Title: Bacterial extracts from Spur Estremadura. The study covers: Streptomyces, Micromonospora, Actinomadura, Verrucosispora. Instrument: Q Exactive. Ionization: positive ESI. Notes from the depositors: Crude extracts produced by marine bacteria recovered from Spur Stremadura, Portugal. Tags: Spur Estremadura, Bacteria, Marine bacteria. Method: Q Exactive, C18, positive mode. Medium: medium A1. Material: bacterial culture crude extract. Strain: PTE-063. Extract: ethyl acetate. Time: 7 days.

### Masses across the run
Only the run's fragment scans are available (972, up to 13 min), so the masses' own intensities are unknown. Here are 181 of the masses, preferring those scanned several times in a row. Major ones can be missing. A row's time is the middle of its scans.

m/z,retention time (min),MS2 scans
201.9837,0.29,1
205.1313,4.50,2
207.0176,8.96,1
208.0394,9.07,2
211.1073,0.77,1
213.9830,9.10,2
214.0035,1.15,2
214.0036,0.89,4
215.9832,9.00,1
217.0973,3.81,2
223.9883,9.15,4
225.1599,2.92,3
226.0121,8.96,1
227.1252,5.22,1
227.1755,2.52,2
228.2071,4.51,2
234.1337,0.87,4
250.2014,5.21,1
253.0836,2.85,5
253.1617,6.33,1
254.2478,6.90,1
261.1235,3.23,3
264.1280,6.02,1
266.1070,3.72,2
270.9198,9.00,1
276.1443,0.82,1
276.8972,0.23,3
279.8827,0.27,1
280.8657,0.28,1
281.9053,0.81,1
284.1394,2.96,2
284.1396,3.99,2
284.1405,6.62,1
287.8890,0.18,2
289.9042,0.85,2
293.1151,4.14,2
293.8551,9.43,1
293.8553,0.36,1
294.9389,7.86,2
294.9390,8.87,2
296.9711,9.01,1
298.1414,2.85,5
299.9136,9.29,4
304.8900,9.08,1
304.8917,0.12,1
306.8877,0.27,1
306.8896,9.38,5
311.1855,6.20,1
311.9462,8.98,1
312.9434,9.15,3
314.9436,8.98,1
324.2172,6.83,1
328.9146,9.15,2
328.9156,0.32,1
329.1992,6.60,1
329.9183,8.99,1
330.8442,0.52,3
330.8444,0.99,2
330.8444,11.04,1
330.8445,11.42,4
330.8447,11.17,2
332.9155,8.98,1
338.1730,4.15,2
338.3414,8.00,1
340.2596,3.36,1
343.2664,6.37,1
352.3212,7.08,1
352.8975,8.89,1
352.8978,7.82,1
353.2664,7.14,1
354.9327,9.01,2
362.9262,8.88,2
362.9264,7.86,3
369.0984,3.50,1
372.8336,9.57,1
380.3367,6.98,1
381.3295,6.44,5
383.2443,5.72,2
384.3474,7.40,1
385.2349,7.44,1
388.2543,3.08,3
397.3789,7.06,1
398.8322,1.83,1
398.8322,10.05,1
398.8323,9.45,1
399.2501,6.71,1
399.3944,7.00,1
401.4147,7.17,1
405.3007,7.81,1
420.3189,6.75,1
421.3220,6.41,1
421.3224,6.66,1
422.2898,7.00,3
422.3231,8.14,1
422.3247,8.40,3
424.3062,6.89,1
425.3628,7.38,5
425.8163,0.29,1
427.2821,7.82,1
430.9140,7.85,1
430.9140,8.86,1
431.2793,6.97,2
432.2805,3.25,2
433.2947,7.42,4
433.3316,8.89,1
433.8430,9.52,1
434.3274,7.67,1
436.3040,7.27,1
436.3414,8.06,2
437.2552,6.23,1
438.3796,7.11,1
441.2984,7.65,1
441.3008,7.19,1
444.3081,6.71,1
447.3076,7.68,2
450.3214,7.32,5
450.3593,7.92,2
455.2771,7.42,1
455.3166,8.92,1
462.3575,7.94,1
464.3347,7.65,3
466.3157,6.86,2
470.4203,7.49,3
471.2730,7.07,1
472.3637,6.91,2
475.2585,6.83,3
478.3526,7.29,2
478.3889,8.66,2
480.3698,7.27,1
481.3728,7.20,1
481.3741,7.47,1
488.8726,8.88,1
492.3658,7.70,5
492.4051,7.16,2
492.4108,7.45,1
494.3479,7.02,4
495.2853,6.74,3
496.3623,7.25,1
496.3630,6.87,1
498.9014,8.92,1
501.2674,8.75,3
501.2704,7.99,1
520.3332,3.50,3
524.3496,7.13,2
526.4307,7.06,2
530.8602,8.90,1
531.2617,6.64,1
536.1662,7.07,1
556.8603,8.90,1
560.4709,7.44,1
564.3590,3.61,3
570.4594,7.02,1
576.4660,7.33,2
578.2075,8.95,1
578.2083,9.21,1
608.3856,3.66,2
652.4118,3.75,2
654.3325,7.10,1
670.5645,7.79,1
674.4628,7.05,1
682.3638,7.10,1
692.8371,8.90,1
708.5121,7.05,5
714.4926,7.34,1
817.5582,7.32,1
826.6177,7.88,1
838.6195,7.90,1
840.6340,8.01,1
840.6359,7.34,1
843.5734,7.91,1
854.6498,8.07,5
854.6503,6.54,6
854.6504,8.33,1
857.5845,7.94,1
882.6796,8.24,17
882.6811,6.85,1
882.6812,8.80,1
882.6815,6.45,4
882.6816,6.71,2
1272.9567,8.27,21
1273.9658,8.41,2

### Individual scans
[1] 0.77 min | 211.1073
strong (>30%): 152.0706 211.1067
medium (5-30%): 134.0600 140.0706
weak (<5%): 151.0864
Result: Tentatively CC(=O)NCc1c(CO)cnc(C)c1O (C10H14N2O3, [M+H]+). Estimated probability 0.64. Likely class: Pyridines and derivatives.
Peak assignments:
- 134.0600 C8H8NO+ (loss of C2H7NO2)
- 140.0706 C7H10NO2+ (loss of C3H5NO)
- 151.0864 C8H11N2O+ (loss of C2H4O2)
- 152.0706 C8H10NO2+ (loss of C2H5NO)
- 211.1067 C10H15N2O3+ (precursor)
Ranked candidates for C10H14N2O3 [M+H]+:
- CC(=O)NCc1c(CO)cnc(C)c1O, p=0.64
- CC(=O)NCc1c(C)cc(C)n(O)c1=O, p=0.04
- CC(=O)OCc1cnc(C)c(O)c1CN, p=0.04
- something else, p=0.28

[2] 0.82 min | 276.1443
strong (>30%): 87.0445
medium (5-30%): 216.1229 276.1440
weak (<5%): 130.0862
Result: [M+H]+ of C12H21NO6, probably 2-[bis(2-acetyloxyethyl)amino]ethyl acetate, CC(=O)OCCN(CCOC(C)=O)CCOC(C)=O. Estimated probability 0.76.
Peak assignments:
- 87.0445 C4H7O2+ (*CCOC(C)=O)
- 216.1229 C10H18NO4+ (*CCN(CCOC(C)=O)CCOC(C)=O)
- 276.1440 C12H22NO6+ (precursor)
Ranked candidates for C12H21NO6 [M+H]+:
- 2-[bis(2-acetyloxyethyl)amino]ethyl acetate, CC(=O)OCCN(CCOC(C)=O)CCOC(C)=O, p=0.76
- something else, p=0.24

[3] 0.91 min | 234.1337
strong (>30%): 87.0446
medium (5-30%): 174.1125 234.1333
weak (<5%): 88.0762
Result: Tentatively 2-[2-acetyloxyethyl(2-hydroxyethyl)amino]ethyl acetate, CC(=O)OCCN(CCO)CCOC(C)=O (C10H19NO5, [M+H]+). Estimated probability 0.64.
Peak assignments:
- 87.0446 C4H7O2+
- 174.1125 C8H16NO3+ (loss of C2H4O2)
- 234.1333 C10H20NO5+ (precursor)
Ranked candidates for C10H19NO5 [M+H]+:
- 2-[2-acetyloxyethyl(2-hydroxyethyl)amino]ethyl acetate, CC(=O)OCCN(CCO)CCOC(C)=O, p=0.64
- something else, p=0.36

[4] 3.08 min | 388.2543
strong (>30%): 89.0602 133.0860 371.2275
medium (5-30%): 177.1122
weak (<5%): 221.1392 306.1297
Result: Octaethylene glycol, OCCOCCOCCOCCOCCOCCOCCOCCO; C16H34O9, [M+NH4]+. No standard was run. Estimated probability 0.91.
Peak assignments:
- 89.0602 C4H9O2+ (*CCOCCO)
- 133.0860 C6H13O3+ (*CCOCCOCCO)
- 177.1122 C8H17O4+ (*CCOCCOCCOCCO)
- 371.2275 C16H35O9+ (loss of NH3)
Ranked candidates for C16H34O9 [M+NH4]+:
- Octaethylene glycol, OCCOCCOCCOCCOCCOCCOCCOCCO, p=0.91
- something else, p=0.09

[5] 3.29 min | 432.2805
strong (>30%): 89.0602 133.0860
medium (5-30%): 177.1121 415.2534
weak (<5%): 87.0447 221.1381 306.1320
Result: [M+NH4]+ of C18H38O10, probably Nonaethylene glycol, OCCOCCOCCOCCOCCOCCOCCOCCOCCO. Estimated probability 0.88.
Peak assignments:
- 87.0447 C4H7O2+
- 89.0602 C4H9O2+ (*CCOCCO)
- 133.0860 C6H13O3+ (*CCOCCOCCO)
- 177.1121 C8H17O4+ (*CCOCCOCCOCCO)
- 221.1381 C10H21O5+ (*CCOCCOCCOCCOCCO)
- 415.2534 C18H39O10+ (loss of NH3)
Ranked candidates for C18H38O10 [M+NH4]+:
- Nonaethylene glycol, OCCOCCOCCOCCOCCOCCOCCOCCOCCO, p=0.88
- something else, p=0.12

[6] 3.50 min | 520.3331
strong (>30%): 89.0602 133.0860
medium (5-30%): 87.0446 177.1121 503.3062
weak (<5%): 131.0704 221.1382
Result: C22H46O12, seen as [M+NH4]+. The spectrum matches undecaethylene glycol, OCCOCCOCCOCCOCCOCCOCCOCCOCCOCCOCCO (MSI level 2).
Peak assignments:
- 87.0446 C4H7O2+
- 89.0602 C4H9O2+ (*CCOCCO)
- 131.0704 C6H11O3+
- 133.0860 C6H13O3+ (*CCOCCOCCO)
- 177.1121 C8H17O4+ (*CCOCCOCCOCCO)
- 221.1382 C10H21O5+ (*CCOCCOCCOCCOCCO)
- 503.3062 C22H47O12+ (loss of NH3)

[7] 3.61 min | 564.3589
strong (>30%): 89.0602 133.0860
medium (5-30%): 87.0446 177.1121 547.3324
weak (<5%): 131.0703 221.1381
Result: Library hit: dodecaethylene glycol; C24H50O13; [M+NH4]+; OCCOCCOCCOCCOCCOCCOCCOCCOCCOCCOCCOCCO.
Peak assignments:
- 87.0446 C4H7O2+
- 89.0602 C4H9O2+ (*CCOCCO)
- 131.0703 C6H11O3+
- 133.0860 C6H13O3+ (*CCOCCOCCO)
- 177.1121 C8H17O4+ (*CCOCCOCCOCCO)
- 221.1381 C10H21O5+ (*CCOCCOCCOCCOCCO)
- 547.3324 C24H51O13+ (loss of NH3)

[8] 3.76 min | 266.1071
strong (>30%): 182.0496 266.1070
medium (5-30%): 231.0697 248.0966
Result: [M+H]+ of C11H15N5OS, probably CSc1nc(NCC=C(C)CO)c2[nH]cnc2n1. Estimated probability 0.80.
Peak assignments:
- 182.0496 C6H8N5S+ (*Nc1nc(SC)nc2nc[nH]c12)
- 231.0697 C11H11N4S+ (loss of H2O + NH3)
- 248.0966 C11H14N5S+ (loss of H2O)
- 266.1070 C11H16N5OS+ (precursor)
Ranked candidates for C11H15N5OS [M+H]+:
- CSc1nc(NCC=C(C)CO)c2[nH]cnc2n1, p=0.80
- something else, p=0.20

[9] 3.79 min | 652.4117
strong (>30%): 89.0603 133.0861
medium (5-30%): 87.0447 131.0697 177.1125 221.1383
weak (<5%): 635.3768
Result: C28H58O15, [M+NH4]+: HO-PEG14-OH or an isomer (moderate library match). OCCOCCOCCOCCOCCOCCOCCOCCOCCOCCOCCOCCOCCOCCO.
Peak assignments:
- 87.0447 C4H7O2+
- 89.0603 C4H9O2+
- 131.0697 C6H11O3+
- 133.0861 C6H13O3+
- 177.1125 C8H17O4+
- 221.1383 C10H21O5+

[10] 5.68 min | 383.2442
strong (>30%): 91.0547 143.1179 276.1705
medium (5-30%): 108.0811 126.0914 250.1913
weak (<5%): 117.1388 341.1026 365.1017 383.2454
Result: [M+H]+ of C22H30N4O2, probably 1-benzyl-3-[6-(benzylcarbamoylamino)hexyl]urea, O=C(NCCCCCCNC(=O)NCc1ccccc1)NCc1ccccc1. Estimated probability 0.74.
Peak assignments:
- 91.0547 C7H7+ benzyl/tropylium
- 108.0811 C7H10N+ (*NCc1ccccc1)
- 126.0914 C7H12NO+
- 143.1179 C7H15N2O+
- 250.1913 C14H24N3O+ (*NCCCCCCNC(=O)NCc1ccccc1)
- 276.1705 C15H22N3O2+ (*C(=O)NCCCCCCNC(=O)NCc1ccccc1)
- 383.2454 C22H31N4O2+ (precursor)
Ranked candidates for C22H30N4O2 [M+H]+:
- 1-benzyl-3-[6-(benzylcarbamoylamino)hexyl]urea, O=C(NCCCCCCNC(=O)NCc1ccccc1)NCc1ccccc1, p=0.74
- something else, p=0.26

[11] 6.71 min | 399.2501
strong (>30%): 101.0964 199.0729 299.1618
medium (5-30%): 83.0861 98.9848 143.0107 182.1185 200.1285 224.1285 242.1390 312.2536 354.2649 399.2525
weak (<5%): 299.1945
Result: Level 3: C18H39O7P | [M+H]+ | Tri(butoxyethyl)phosphate or isomer | CCCCOCCOP(=O)(OCCOCCCC)OCCOCCCC.
Peak assignments:
- 83.0861 C6H11+
- 98.9848 H4O4P+
- 101.0964 C6H13O+
- 143.0107 C2H8O5P+
- 199.0729 C6H16O5P+
- 299.1618 C12H28O6P+
- 399.2525 C18H40O7P+ (precursor)

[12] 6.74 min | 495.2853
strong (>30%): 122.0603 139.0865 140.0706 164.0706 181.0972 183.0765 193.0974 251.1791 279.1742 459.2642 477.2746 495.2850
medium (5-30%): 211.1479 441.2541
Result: C29H38N2O5, [M+H]+, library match (level 2). SMILES CCC1C(C)CC2C3CC4=CCC(=O)c5c(O)[nH]c(c5O)CCCNC(=O)C=CCC4C3C3OC3C12.
Peak assignments:
- 122.0603 C7H8NO+
- 139.0865 C7H11N2O+
- 140.0706 C7H10NO2+
- 164.0706 C9H10NO2+
- 181.0972 C9H13N2O2+
- 183.0765 C8H11N2O3+
- 193.0974 C10H13N2O2+
- 211.1479 C16H19+
- 251.1791 C19H23+
- 279.1742 C20H23O+
- 441.2541 C29H33N2O2+ (loss of 3 H2O)
- 459.2642 C29H35N2O3+ (loss of 2 H2O)
- 477.2746 C29H37N2O4+ (loss of H2O)
- 495.2850 C29H39N2O5+ (precursor)

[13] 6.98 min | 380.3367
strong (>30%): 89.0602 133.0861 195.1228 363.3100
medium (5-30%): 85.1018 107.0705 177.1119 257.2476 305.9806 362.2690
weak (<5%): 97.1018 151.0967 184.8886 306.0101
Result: [M+NH4]+ of C20H42O5; probably 3,6,9,12-Tetraoxatetracosan-1-ol, CCCCCCCCCCCCOCCOCCOCCOCCO or a near isomer. Estimated probability 0.72.
Peak assignments:
- 85.1018 C6H13+
- 97.1018 C7H13+
- 107.0705 C4H11O3+
- 195.1228 C8H19O5+
- 363.3100 C20H43O5+ (loss of NH3)

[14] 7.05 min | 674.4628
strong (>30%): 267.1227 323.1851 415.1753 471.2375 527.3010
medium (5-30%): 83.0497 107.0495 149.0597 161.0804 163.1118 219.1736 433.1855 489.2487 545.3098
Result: [M+NH4]+ of C39H60O8, probably CC(C)(C)c1cc(CCC(=O)OCC(CO)(CO)COC(=O)CCc2cc(C(C)(C)C)c(O)c(C(C)(C)C)c2)cc(C(C)(C)C)c1O. Estimated probability 0.77.
Peak assignments:
- 83.0497 C5H7O+
- 107.0495 C7H7O+ hydroxybenzyl
- 149.0597 C9H9O2+
- 161.0804 C7H13O4+
- 163.1118 C11H15O+
- 219.1736 C15H23O+ (*Cc1cc(C(C)(C)C)c(O)c(C(C)(C)C)c1)
- 267.1227 C14H19O5+
- 323.1851 C18H27O5+
- 433.1855 C23H29O8+
- 489.2487 C27H37O8+
- 545.3098 C31H45O8+
Ranked candidates for C39H60O8 [M+NH4]+:
- CC(C)(C)c1cc(CCC(=O)OCC(CO)(CO)COC(=O)CCc2cc(C(C)(C)C)c(O)c(C(C)(C)C)c2)cc(C(C)(C)C)c1O, p=0.77
- something else, p=0.23

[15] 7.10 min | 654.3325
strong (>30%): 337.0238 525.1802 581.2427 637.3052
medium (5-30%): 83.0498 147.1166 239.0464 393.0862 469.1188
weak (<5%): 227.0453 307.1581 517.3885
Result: Tentatively CC(C)(C)c1ccc(OP2(=O)OCC3(CO2)COP(=O)(Oc2ccc(C(C)(C)C)cc2C(C)(C)C)OC3)c(C(C)(C)C)c1 (C33H50O8P2, [M+NH4]+). Estimated probability 0.66.
Peak assignments:
- 83.0498 C5H7O+
- 147.1166 C11H15+
- 239.0464 C11H12O4P+
- 337.0238 C11H15O8P2+
- 393.0862 C15H23O8P2+
- 469.1188 C21H27O8P2+
- 525.1802 C25H35O8P2+
- 581.2427 C29H43O8P2+ (loss of C4H11N)
- 637.3052 C33H51O8P2+ (loss of NH3)
Ranked candidates for C33H50O8P2 [M+NH4]+:
- CC(C)(C)c1ccc(OP2(=O)OCC3(CO2)COP(=O)(Oc2ccc(C(C)(C)C)cc2C(C)(C)C)OC3)c(C(C)(C)C)c1, p=0.66
- something else, p=0.34

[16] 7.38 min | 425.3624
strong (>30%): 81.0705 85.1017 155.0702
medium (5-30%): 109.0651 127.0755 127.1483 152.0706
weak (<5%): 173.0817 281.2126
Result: [M+H]+ of C26H48O4, probably DINCH, CC(C)CCCCCCOC(=O)C1CCCCC1C(=O)OCCCCCCC(C)C. Estimated probability 0.82. Likely class: Fatty Acyls.
Peak assignments:
- 81.0705 C6H9+
- 85.1017 C6H13+ (*CCCC(C)C)
- 109.0651 C7H9O+
- 127.0755 C7H11O2+
- 127.1483 C9H19+ (*CCCCCCC(C)C)
- 155.0702 C8H11O3+
Ranked candidates for C26H48O4 [M+H]+:
- DINCH, CC(C)CCCCCCOC(=O)C1CCCCC1C(=O)OCCCCCCC(C)C, p=0.82
- dinonyl cyclohexane-1,2-dicarboxylate, CCCCCCCCCOC(=O)C1CCCCC1C(=O)OCCCCCCCCC, p=0.04
- something else, p=0.14

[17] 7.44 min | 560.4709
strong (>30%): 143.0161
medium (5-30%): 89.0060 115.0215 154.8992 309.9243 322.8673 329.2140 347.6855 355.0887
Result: Tentatively dodecyl 3-(3-oxo-3-tetradecoxypropyl)sulfanylpropanoate, CCCCCCCCCCCCCCOC(=O)CCSCCC(=O)OCCCCCCCCCCCC or a related isomer (C32H62O4S, [M+NH4]+). Estimated probability 0.66.
Peak assignments:
- 89.0060 C3H5OS+
- 115.0215 C5H7OS+
- 143.0161 C6H7O2S+

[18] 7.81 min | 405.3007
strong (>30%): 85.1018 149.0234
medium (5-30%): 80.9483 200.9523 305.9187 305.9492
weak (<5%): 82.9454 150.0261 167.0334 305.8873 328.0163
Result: Tentatively 2-O-(6-methylheptyl) 1-O-nonyl benzene-1,2-dicarboxylate, CCCCCCCCCOC(=O)c1ccccc1C(=O)OCCCCCC(C)C or a related isomer (C25H40O4, [M+H]+). Estimated probability 0.52.
Peak assignments:
- 85.1018 C6H13+
- 149.0234 C8H5O3+
- 167.0334 C8H7O4+

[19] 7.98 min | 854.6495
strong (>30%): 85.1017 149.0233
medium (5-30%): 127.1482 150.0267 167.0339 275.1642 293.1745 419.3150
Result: Tentatively Diisononyl phthalate, CC(C)CCCCCCOC(=O)c1ccccc1C(=O)OCCCCCCC(C)C or a related isomer (C26H42O4, [2M+NH4]+). Another ion of the same compound would help confirm this. Estimated probability 0.68.
Peak assignments:
- 85.1017 C6H13+
- 127.1482 C9H19+
- 149.0233 C8H5O3+
- 167.0339 C8H7O4+
- 275.1642 C17H23O3+
- 293.1745 C17H25O4+
- 419.3150 C26H43O4+

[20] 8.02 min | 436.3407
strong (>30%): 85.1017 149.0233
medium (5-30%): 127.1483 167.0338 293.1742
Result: Comes out with scan 19, and the two masses fit one molecule, C26H42O4, as [2M+NH4]+ there and [M+NH4]+ here. [M+NH4]+ of C26H42O4; probably Diisononyl phthalate, CC(C)CCCCCCOC(=O)c1ccccc1C(=O)OCCCCCCC(C)C or a near isomer. Estimated probability 0.75.
Peak assignments:
- 85.1017 C6H13+
- 127.1483 C9H19+
- 149.0233 C8H5O3+
- 167.0338 C8H7O4+
- 293.1742 C17H25O4+

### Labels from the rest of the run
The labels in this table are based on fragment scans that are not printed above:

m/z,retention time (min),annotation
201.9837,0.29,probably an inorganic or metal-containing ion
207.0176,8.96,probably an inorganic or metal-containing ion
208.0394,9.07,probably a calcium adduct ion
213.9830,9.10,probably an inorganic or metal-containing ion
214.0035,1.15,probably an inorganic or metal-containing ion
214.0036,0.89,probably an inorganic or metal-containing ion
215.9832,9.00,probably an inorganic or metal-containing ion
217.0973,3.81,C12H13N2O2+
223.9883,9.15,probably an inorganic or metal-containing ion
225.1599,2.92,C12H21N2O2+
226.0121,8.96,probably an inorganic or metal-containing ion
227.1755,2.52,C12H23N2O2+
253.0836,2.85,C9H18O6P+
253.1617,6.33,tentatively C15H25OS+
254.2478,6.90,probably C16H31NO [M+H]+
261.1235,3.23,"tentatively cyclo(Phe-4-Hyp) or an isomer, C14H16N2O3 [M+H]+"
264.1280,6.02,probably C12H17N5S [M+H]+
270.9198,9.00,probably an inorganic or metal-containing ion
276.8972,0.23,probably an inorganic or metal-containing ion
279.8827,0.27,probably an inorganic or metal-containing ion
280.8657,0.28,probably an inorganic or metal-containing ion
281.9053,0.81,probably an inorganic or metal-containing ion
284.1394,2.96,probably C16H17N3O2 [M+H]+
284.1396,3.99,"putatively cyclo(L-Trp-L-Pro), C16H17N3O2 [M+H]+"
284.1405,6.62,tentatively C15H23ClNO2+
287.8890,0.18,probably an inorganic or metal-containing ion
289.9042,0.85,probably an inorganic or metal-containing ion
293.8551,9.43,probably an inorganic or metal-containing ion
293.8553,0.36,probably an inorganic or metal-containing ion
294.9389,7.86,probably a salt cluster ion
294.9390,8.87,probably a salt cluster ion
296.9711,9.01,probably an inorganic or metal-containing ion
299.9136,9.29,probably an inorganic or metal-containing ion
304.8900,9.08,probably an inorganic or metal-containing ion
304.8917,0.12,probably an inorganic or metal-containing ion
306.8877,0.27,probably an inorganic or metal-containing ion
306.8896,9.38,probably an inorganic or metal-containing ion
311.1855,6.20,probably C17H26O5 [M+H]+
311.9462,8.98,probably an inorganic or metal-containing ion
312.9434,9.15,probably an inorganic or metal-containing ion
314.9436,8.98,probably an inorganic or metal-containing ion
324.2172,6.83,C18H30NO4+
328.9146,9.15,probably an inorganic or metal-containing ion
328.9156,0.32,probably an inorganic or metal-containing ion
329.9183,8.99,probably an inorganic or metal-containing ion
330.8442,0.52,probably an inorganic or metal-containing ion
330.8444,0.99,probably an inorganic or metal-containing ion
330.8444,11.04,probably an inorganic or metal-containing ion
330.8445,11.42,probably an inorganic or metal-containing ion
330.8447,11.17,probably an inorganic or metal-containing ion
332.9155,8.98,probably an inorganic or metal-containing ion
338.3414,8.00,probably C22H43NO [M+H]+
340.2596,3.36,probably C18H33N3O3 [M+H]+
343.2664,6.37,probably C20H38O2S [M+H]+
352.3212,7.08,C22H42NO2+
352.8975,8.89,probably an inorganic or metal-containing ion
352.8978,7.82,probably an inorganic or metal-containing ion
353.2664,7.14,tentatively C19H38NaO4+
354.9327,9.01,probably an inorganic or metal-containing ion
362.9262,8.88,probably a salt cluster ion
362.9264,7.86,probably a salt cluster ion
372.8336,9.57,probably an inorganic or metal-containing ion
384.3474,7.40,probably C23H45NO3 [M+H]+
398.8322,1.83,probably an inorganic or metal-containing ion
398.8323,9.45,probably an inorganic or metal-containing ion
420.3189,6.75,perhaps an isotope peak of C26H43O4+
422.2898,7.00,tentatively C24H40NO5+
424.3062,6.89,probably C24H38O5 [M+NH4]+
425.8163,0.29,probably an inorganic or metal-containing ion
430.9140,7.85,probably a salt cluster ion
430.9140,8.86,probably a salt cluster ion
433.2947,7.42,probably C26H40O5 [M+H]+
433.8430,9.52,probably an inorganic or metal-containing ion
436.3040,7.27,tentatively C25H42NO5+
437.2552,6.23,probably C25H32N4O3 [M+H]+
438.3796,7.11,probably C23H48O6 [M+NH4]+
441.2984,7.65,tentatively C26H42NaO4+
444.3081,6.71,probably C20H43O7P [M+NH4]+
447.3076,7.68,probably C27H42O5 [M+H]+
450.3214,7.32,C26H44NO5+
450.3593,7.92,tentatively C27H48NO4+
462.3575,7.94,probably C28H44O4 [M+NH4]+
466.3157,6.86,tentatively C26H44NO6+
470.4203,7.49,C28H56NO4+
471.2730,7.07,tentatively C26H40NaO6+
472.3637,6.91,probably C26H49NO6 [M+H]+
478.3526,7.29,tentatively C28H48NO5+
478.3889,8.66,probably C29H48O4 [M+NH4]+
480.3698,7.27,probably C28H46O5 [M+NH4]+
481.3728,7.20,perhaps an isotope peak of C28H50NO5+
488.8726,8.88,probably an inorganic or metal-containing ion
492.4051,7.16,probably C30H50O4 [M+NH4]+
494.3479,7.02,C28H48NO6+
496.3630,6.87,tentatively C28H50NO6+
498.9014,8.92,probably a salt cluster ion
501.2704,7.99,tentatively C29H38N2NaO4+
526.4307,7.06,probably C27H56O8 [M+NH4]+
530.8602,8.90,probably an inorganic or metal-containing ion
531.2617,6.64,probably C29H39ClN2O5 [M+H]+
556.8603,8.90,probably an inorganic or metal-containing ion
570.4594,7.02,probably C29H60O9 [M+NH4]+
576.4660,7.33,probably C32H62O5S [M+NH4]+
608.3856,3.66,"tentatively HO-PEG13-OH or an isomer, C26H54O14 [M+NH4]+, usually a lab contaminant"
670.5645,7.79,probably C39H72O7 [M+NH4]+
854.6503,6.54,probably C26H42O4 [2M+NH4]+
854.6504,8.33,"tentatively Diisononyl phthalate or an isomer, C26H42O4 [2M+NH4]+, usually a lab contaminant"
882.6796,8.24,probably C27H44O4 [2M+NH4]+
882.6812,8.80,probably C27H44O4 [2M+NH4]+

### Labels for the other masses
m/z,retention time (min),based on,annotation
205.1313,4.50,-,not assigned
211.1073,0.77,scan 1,"tentatively CC(=O)NCc1c(CO)cnc(C)c1O, C10H14N2O3 [M+H]+"
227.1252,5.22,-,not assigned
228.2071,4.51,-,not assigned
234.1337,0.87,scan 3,"tentatively 2-[2-acetyloxyethyl(2-hydroxyethyl)amino]ethyl acetate, C10H19NO5 [M+H]+"
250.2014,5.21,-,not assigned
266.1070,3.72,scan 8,"likely CSc1nc(NCC=C(C)CO)c2[nH]cnc2n1, C11H15N5OS [M+H]+"
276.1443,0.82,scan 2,"likely 2-[bis(2-acetyloxyethyl)amino]ethyl acetate, C12H21NO6 [M+H]+, usually a lab contaminant"
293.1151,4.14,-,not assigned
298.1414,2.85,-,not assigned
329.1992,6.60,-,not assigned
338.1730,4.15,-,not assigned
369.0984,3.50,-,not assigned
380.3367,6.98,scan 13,"likely 3,6,9,12-Tetraoxatetracosan-1-ol or an isomer, C20H42O5 [M+NH4]+, usually a lab contaminant"
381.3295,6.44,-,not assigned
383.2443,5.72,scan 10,"likely 1-benzyl-3-[6-(benzylcarbamoylamino)hexyl]urea, C22H30N4O2 [M+H]+, usually a lab contaminant"
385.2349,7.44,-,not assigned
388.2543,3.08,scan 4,"Octaethylene glycol, C16H34O9 [M+NH4]+, usually a lab contaminant"
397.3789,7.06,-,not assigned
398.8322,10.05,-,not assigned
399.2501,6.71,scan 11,"tentatively Tri(butoxyethyl)phosphate or an isomer, C18H39O7P [M+H]+, usually a lab contaminant"
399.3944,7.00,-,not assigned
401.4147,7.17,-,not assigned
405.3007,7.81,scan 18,"tentatively 2-O-(6-methylheptyl) 1-O-nonyl benzene-1,2-dicarboxylate or an isomer, C25H40O4 [M+H]+, usually a lab contaminant"
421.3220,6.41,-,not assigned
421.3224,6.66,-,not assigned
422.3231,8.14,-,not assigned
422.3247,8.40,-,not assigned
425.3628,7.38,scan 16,"likely DINCH, C26H48O4 [M+H]+, usually a lab contaminant"
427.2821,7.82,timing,"probably [M+Na]+ of the molecule that gives 405.3007 (C25H40O4), usually a lab contaminant"
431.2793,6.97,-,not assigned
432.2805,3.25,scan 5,"likely Nonaethylene glycol, C18H38O10 [M+NH4]+, usually a lab contaminant"
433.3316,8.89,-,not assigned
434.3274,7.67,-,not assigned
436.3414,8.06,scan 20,"likely Diisononyl phthalate or an isomer, C26H42O4 [M+NH4]+, usually a lab contaminant"
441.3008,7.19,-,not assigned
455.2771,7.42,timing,probably [M+Na]+ of the molecule that gives 433.2947 (C26H40O5)
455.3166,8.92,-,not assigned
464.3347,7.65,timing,probably [M+NH4]+ of the molecule that gives 447.3076 (C27H42O5)
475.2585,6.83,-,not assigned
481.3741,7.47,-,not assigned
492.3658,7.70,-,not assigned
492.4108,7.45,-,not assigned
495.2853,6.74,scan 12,"putatively CCC1C(C)CC2C3CC4=CCC(=O)c5c(O)[nH]c(c5O)CCCNC(=O)C=CCC4C3C3OC3C12, C29H38N2O5 [M+H]+"
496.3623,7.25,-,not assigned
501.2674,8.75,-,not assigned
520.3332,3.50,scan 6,"putatively undecaethylene glycol, C22H46O12 [M+NH4]+, usually a lab contaminant"
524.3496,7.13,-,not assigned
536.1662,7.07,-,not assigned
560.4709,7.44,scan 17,"tentatively dodecyl 3-(3-oxo-3-tetradecoxypropyl)sulfanylpropanoate or an isomer, C32H62O4S [M+NH4]+, usually a lab contaminant"
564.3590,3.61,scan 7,"putatively dodecaethylene glycol, C24H50O13 [M+NH4]+, usually a lab contaminant"
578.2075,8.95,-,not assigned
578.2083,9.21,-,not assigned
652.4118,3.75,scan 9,"tentatively HO-PEG14-OH or an isomer, C28H58O15 [M+NH4]+, usually a lab contaminant"
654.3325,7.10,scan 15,"tentatively CC(C)(C)c1ccc(OP2(=O)OCC3(CO2)COP(=O)(Oc2ccc(C(C)(C)C)cc2C(C)(C)C)OC3)c(C(C)(C)C)c1, C33H50O8P2 [M+NH4]+, usually a lab contaminant"
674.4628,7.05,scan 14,"likely CC(C)(C)c1cc(CCC(=O)OCC(CO)(CO)COC(=O)CCc2cc(C(C)(C)C)c(O)c(C(C)(C)C)c2)cc(C(C)(C)C)c1O, C39H60O8 [M+NH4]+, usually a lab contaminant"
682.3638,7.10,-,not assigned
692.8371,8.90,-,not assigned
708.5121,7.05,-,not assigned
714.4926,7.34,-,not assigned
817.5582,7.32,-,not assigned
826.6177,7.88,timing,"probably [2M+NH4]+ of the molecule that gives 405.3007 (C25H40O4), usually a lab contaminant"
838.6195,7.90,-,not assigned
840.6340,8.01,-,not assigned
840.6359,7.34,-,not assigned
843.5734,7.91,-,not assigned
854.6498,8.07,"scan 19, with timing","probably [2M+NH4]+ of the molecule that gives 436.3414 (likely Diisononyl phthalate or an isomer), usually a lab contaminant"
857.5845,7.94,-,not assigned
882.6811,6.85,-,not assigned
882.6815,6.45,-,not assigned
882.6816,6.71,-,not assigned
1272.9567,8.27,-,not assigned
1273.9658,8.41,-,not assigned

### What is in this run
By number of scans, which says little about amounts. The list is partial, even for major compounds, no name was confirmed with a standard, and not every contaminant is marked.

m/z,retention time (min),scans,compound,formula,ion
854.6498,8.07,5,"likely Diisononyl phthalate or an isomer, usually a lab contaminant",C26H42O4,probably [2M+NH4]+
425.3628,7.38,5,"likely DINCH, usually a lab contaminant",C26H48O4,[M+H]+
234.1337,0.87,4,tentatively 2-[2-acetyloxyethyl(2-hydroxyethyl)amino]ethyl acetate,C10H19NO5,[M+H]+
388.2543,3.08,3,"Octaethylene glycol, usually a lab contaminant",C16H34O9,[M+NH4]+
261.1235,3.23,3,tentatively cyclo(Phe-4-Hyp) or an isomer,C14H16N2O3,[M+H]+
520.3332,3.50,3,"putatively undecaethylene glycol, usually a lab contaminant",C22H46O12,[M+NH4]+
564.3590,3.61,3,"putatively dodecaethylene glycol, usually a lab contaminant",C24H50O13,[M+NH4]+
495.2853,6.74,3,putatively CCC1C(C)CC2C3CC4=CCC(=O)c5c(O)[nH]c(c5O)CCCNC(=O)C=CCC4C3C3OC3C12,C29H38N2O5,[M+H]+
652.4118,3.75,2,"tentatively HO-PEG14-OH or an isomer, usually a lab contaminant",C28H58O15,[M+NH4]+
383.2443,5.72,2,"likely 1-benzyl-3-[6-(benzylcarbamoylamino)hexyl]urea, usually a lab contaminant",C22H30N4O2,[M+H]+
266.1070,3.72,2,likely CSc1nc(NCC=C(C)CO)c2[nH]cnc2n1,C11H15N5OS,[M+H]+
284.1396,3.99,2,putatively cyclo(L-Trp-L-Pro),C16H17N3O2,[M+H]+
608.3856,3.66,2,"tentatively HO-PEG13-OH or an isomer, usually a lab contaminant",C26H54O14,[M+NH4]+
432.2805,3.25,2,"likely Nonaethylene glycol, usually a lab contaminant",C18H38O10,[M+NH4]+
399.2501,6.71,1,"tentatively Tri(butoxyethyl)phosphate or an isomer, usually a lab contaminant",C18H39O7P,[M+H]+
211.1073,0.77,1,tentatively CC(=O)NCc1c(CO)cnc(C)c1O,C10H14N2O3,[M+H]+
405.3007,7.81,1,"tentatively 2-O-(6-methylheptyl) 1-O-nonyl benzene-1,2-dicarboxylate or an isomer, usually a lab contaminant",C25H40O4,[M+H]+
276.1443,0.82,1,"likely 2-[bis(2-acetyloxyethyl)amino]ethyl acetate, usually a lab contaminant",C12H21NO6,[M+H]+
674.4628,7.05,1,"likely CC(C)(C)c1cc(CCC(=O)OCC(CO)(CO)COC(=O)CCc2cc(C(C)(C)C)c(O)c(C(C)(C)C)c2)cc(C(C)(C)C)c1O, usually a lab contaminant",C39H60O8,[M+NH4]+
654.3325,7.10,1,"tentatively CC(C)(C)c1ccc(OP2(=O)OCC3(CO2)COP(=O)(Oc2ccc(C(C)(C)C)cc2C(C)(C)C)OC3)c(C(C)(C)C)c1, usually a lab contaminant",C33H50O8P2,[M+NH4]+
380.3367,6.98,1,"likely 3,6,9,12-Tetraoxatetracosan-1-ol or an isomer, usually a lab contaminant",C20H42O5,[M+NH4]+
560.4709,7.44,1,"tentatively dodecyl 3-(3-oxo-3-tetradecoxypropyl)sulfanylpropanoate or an isomer, usually a lab contaminant",C32H62O4S,[M+NH4]+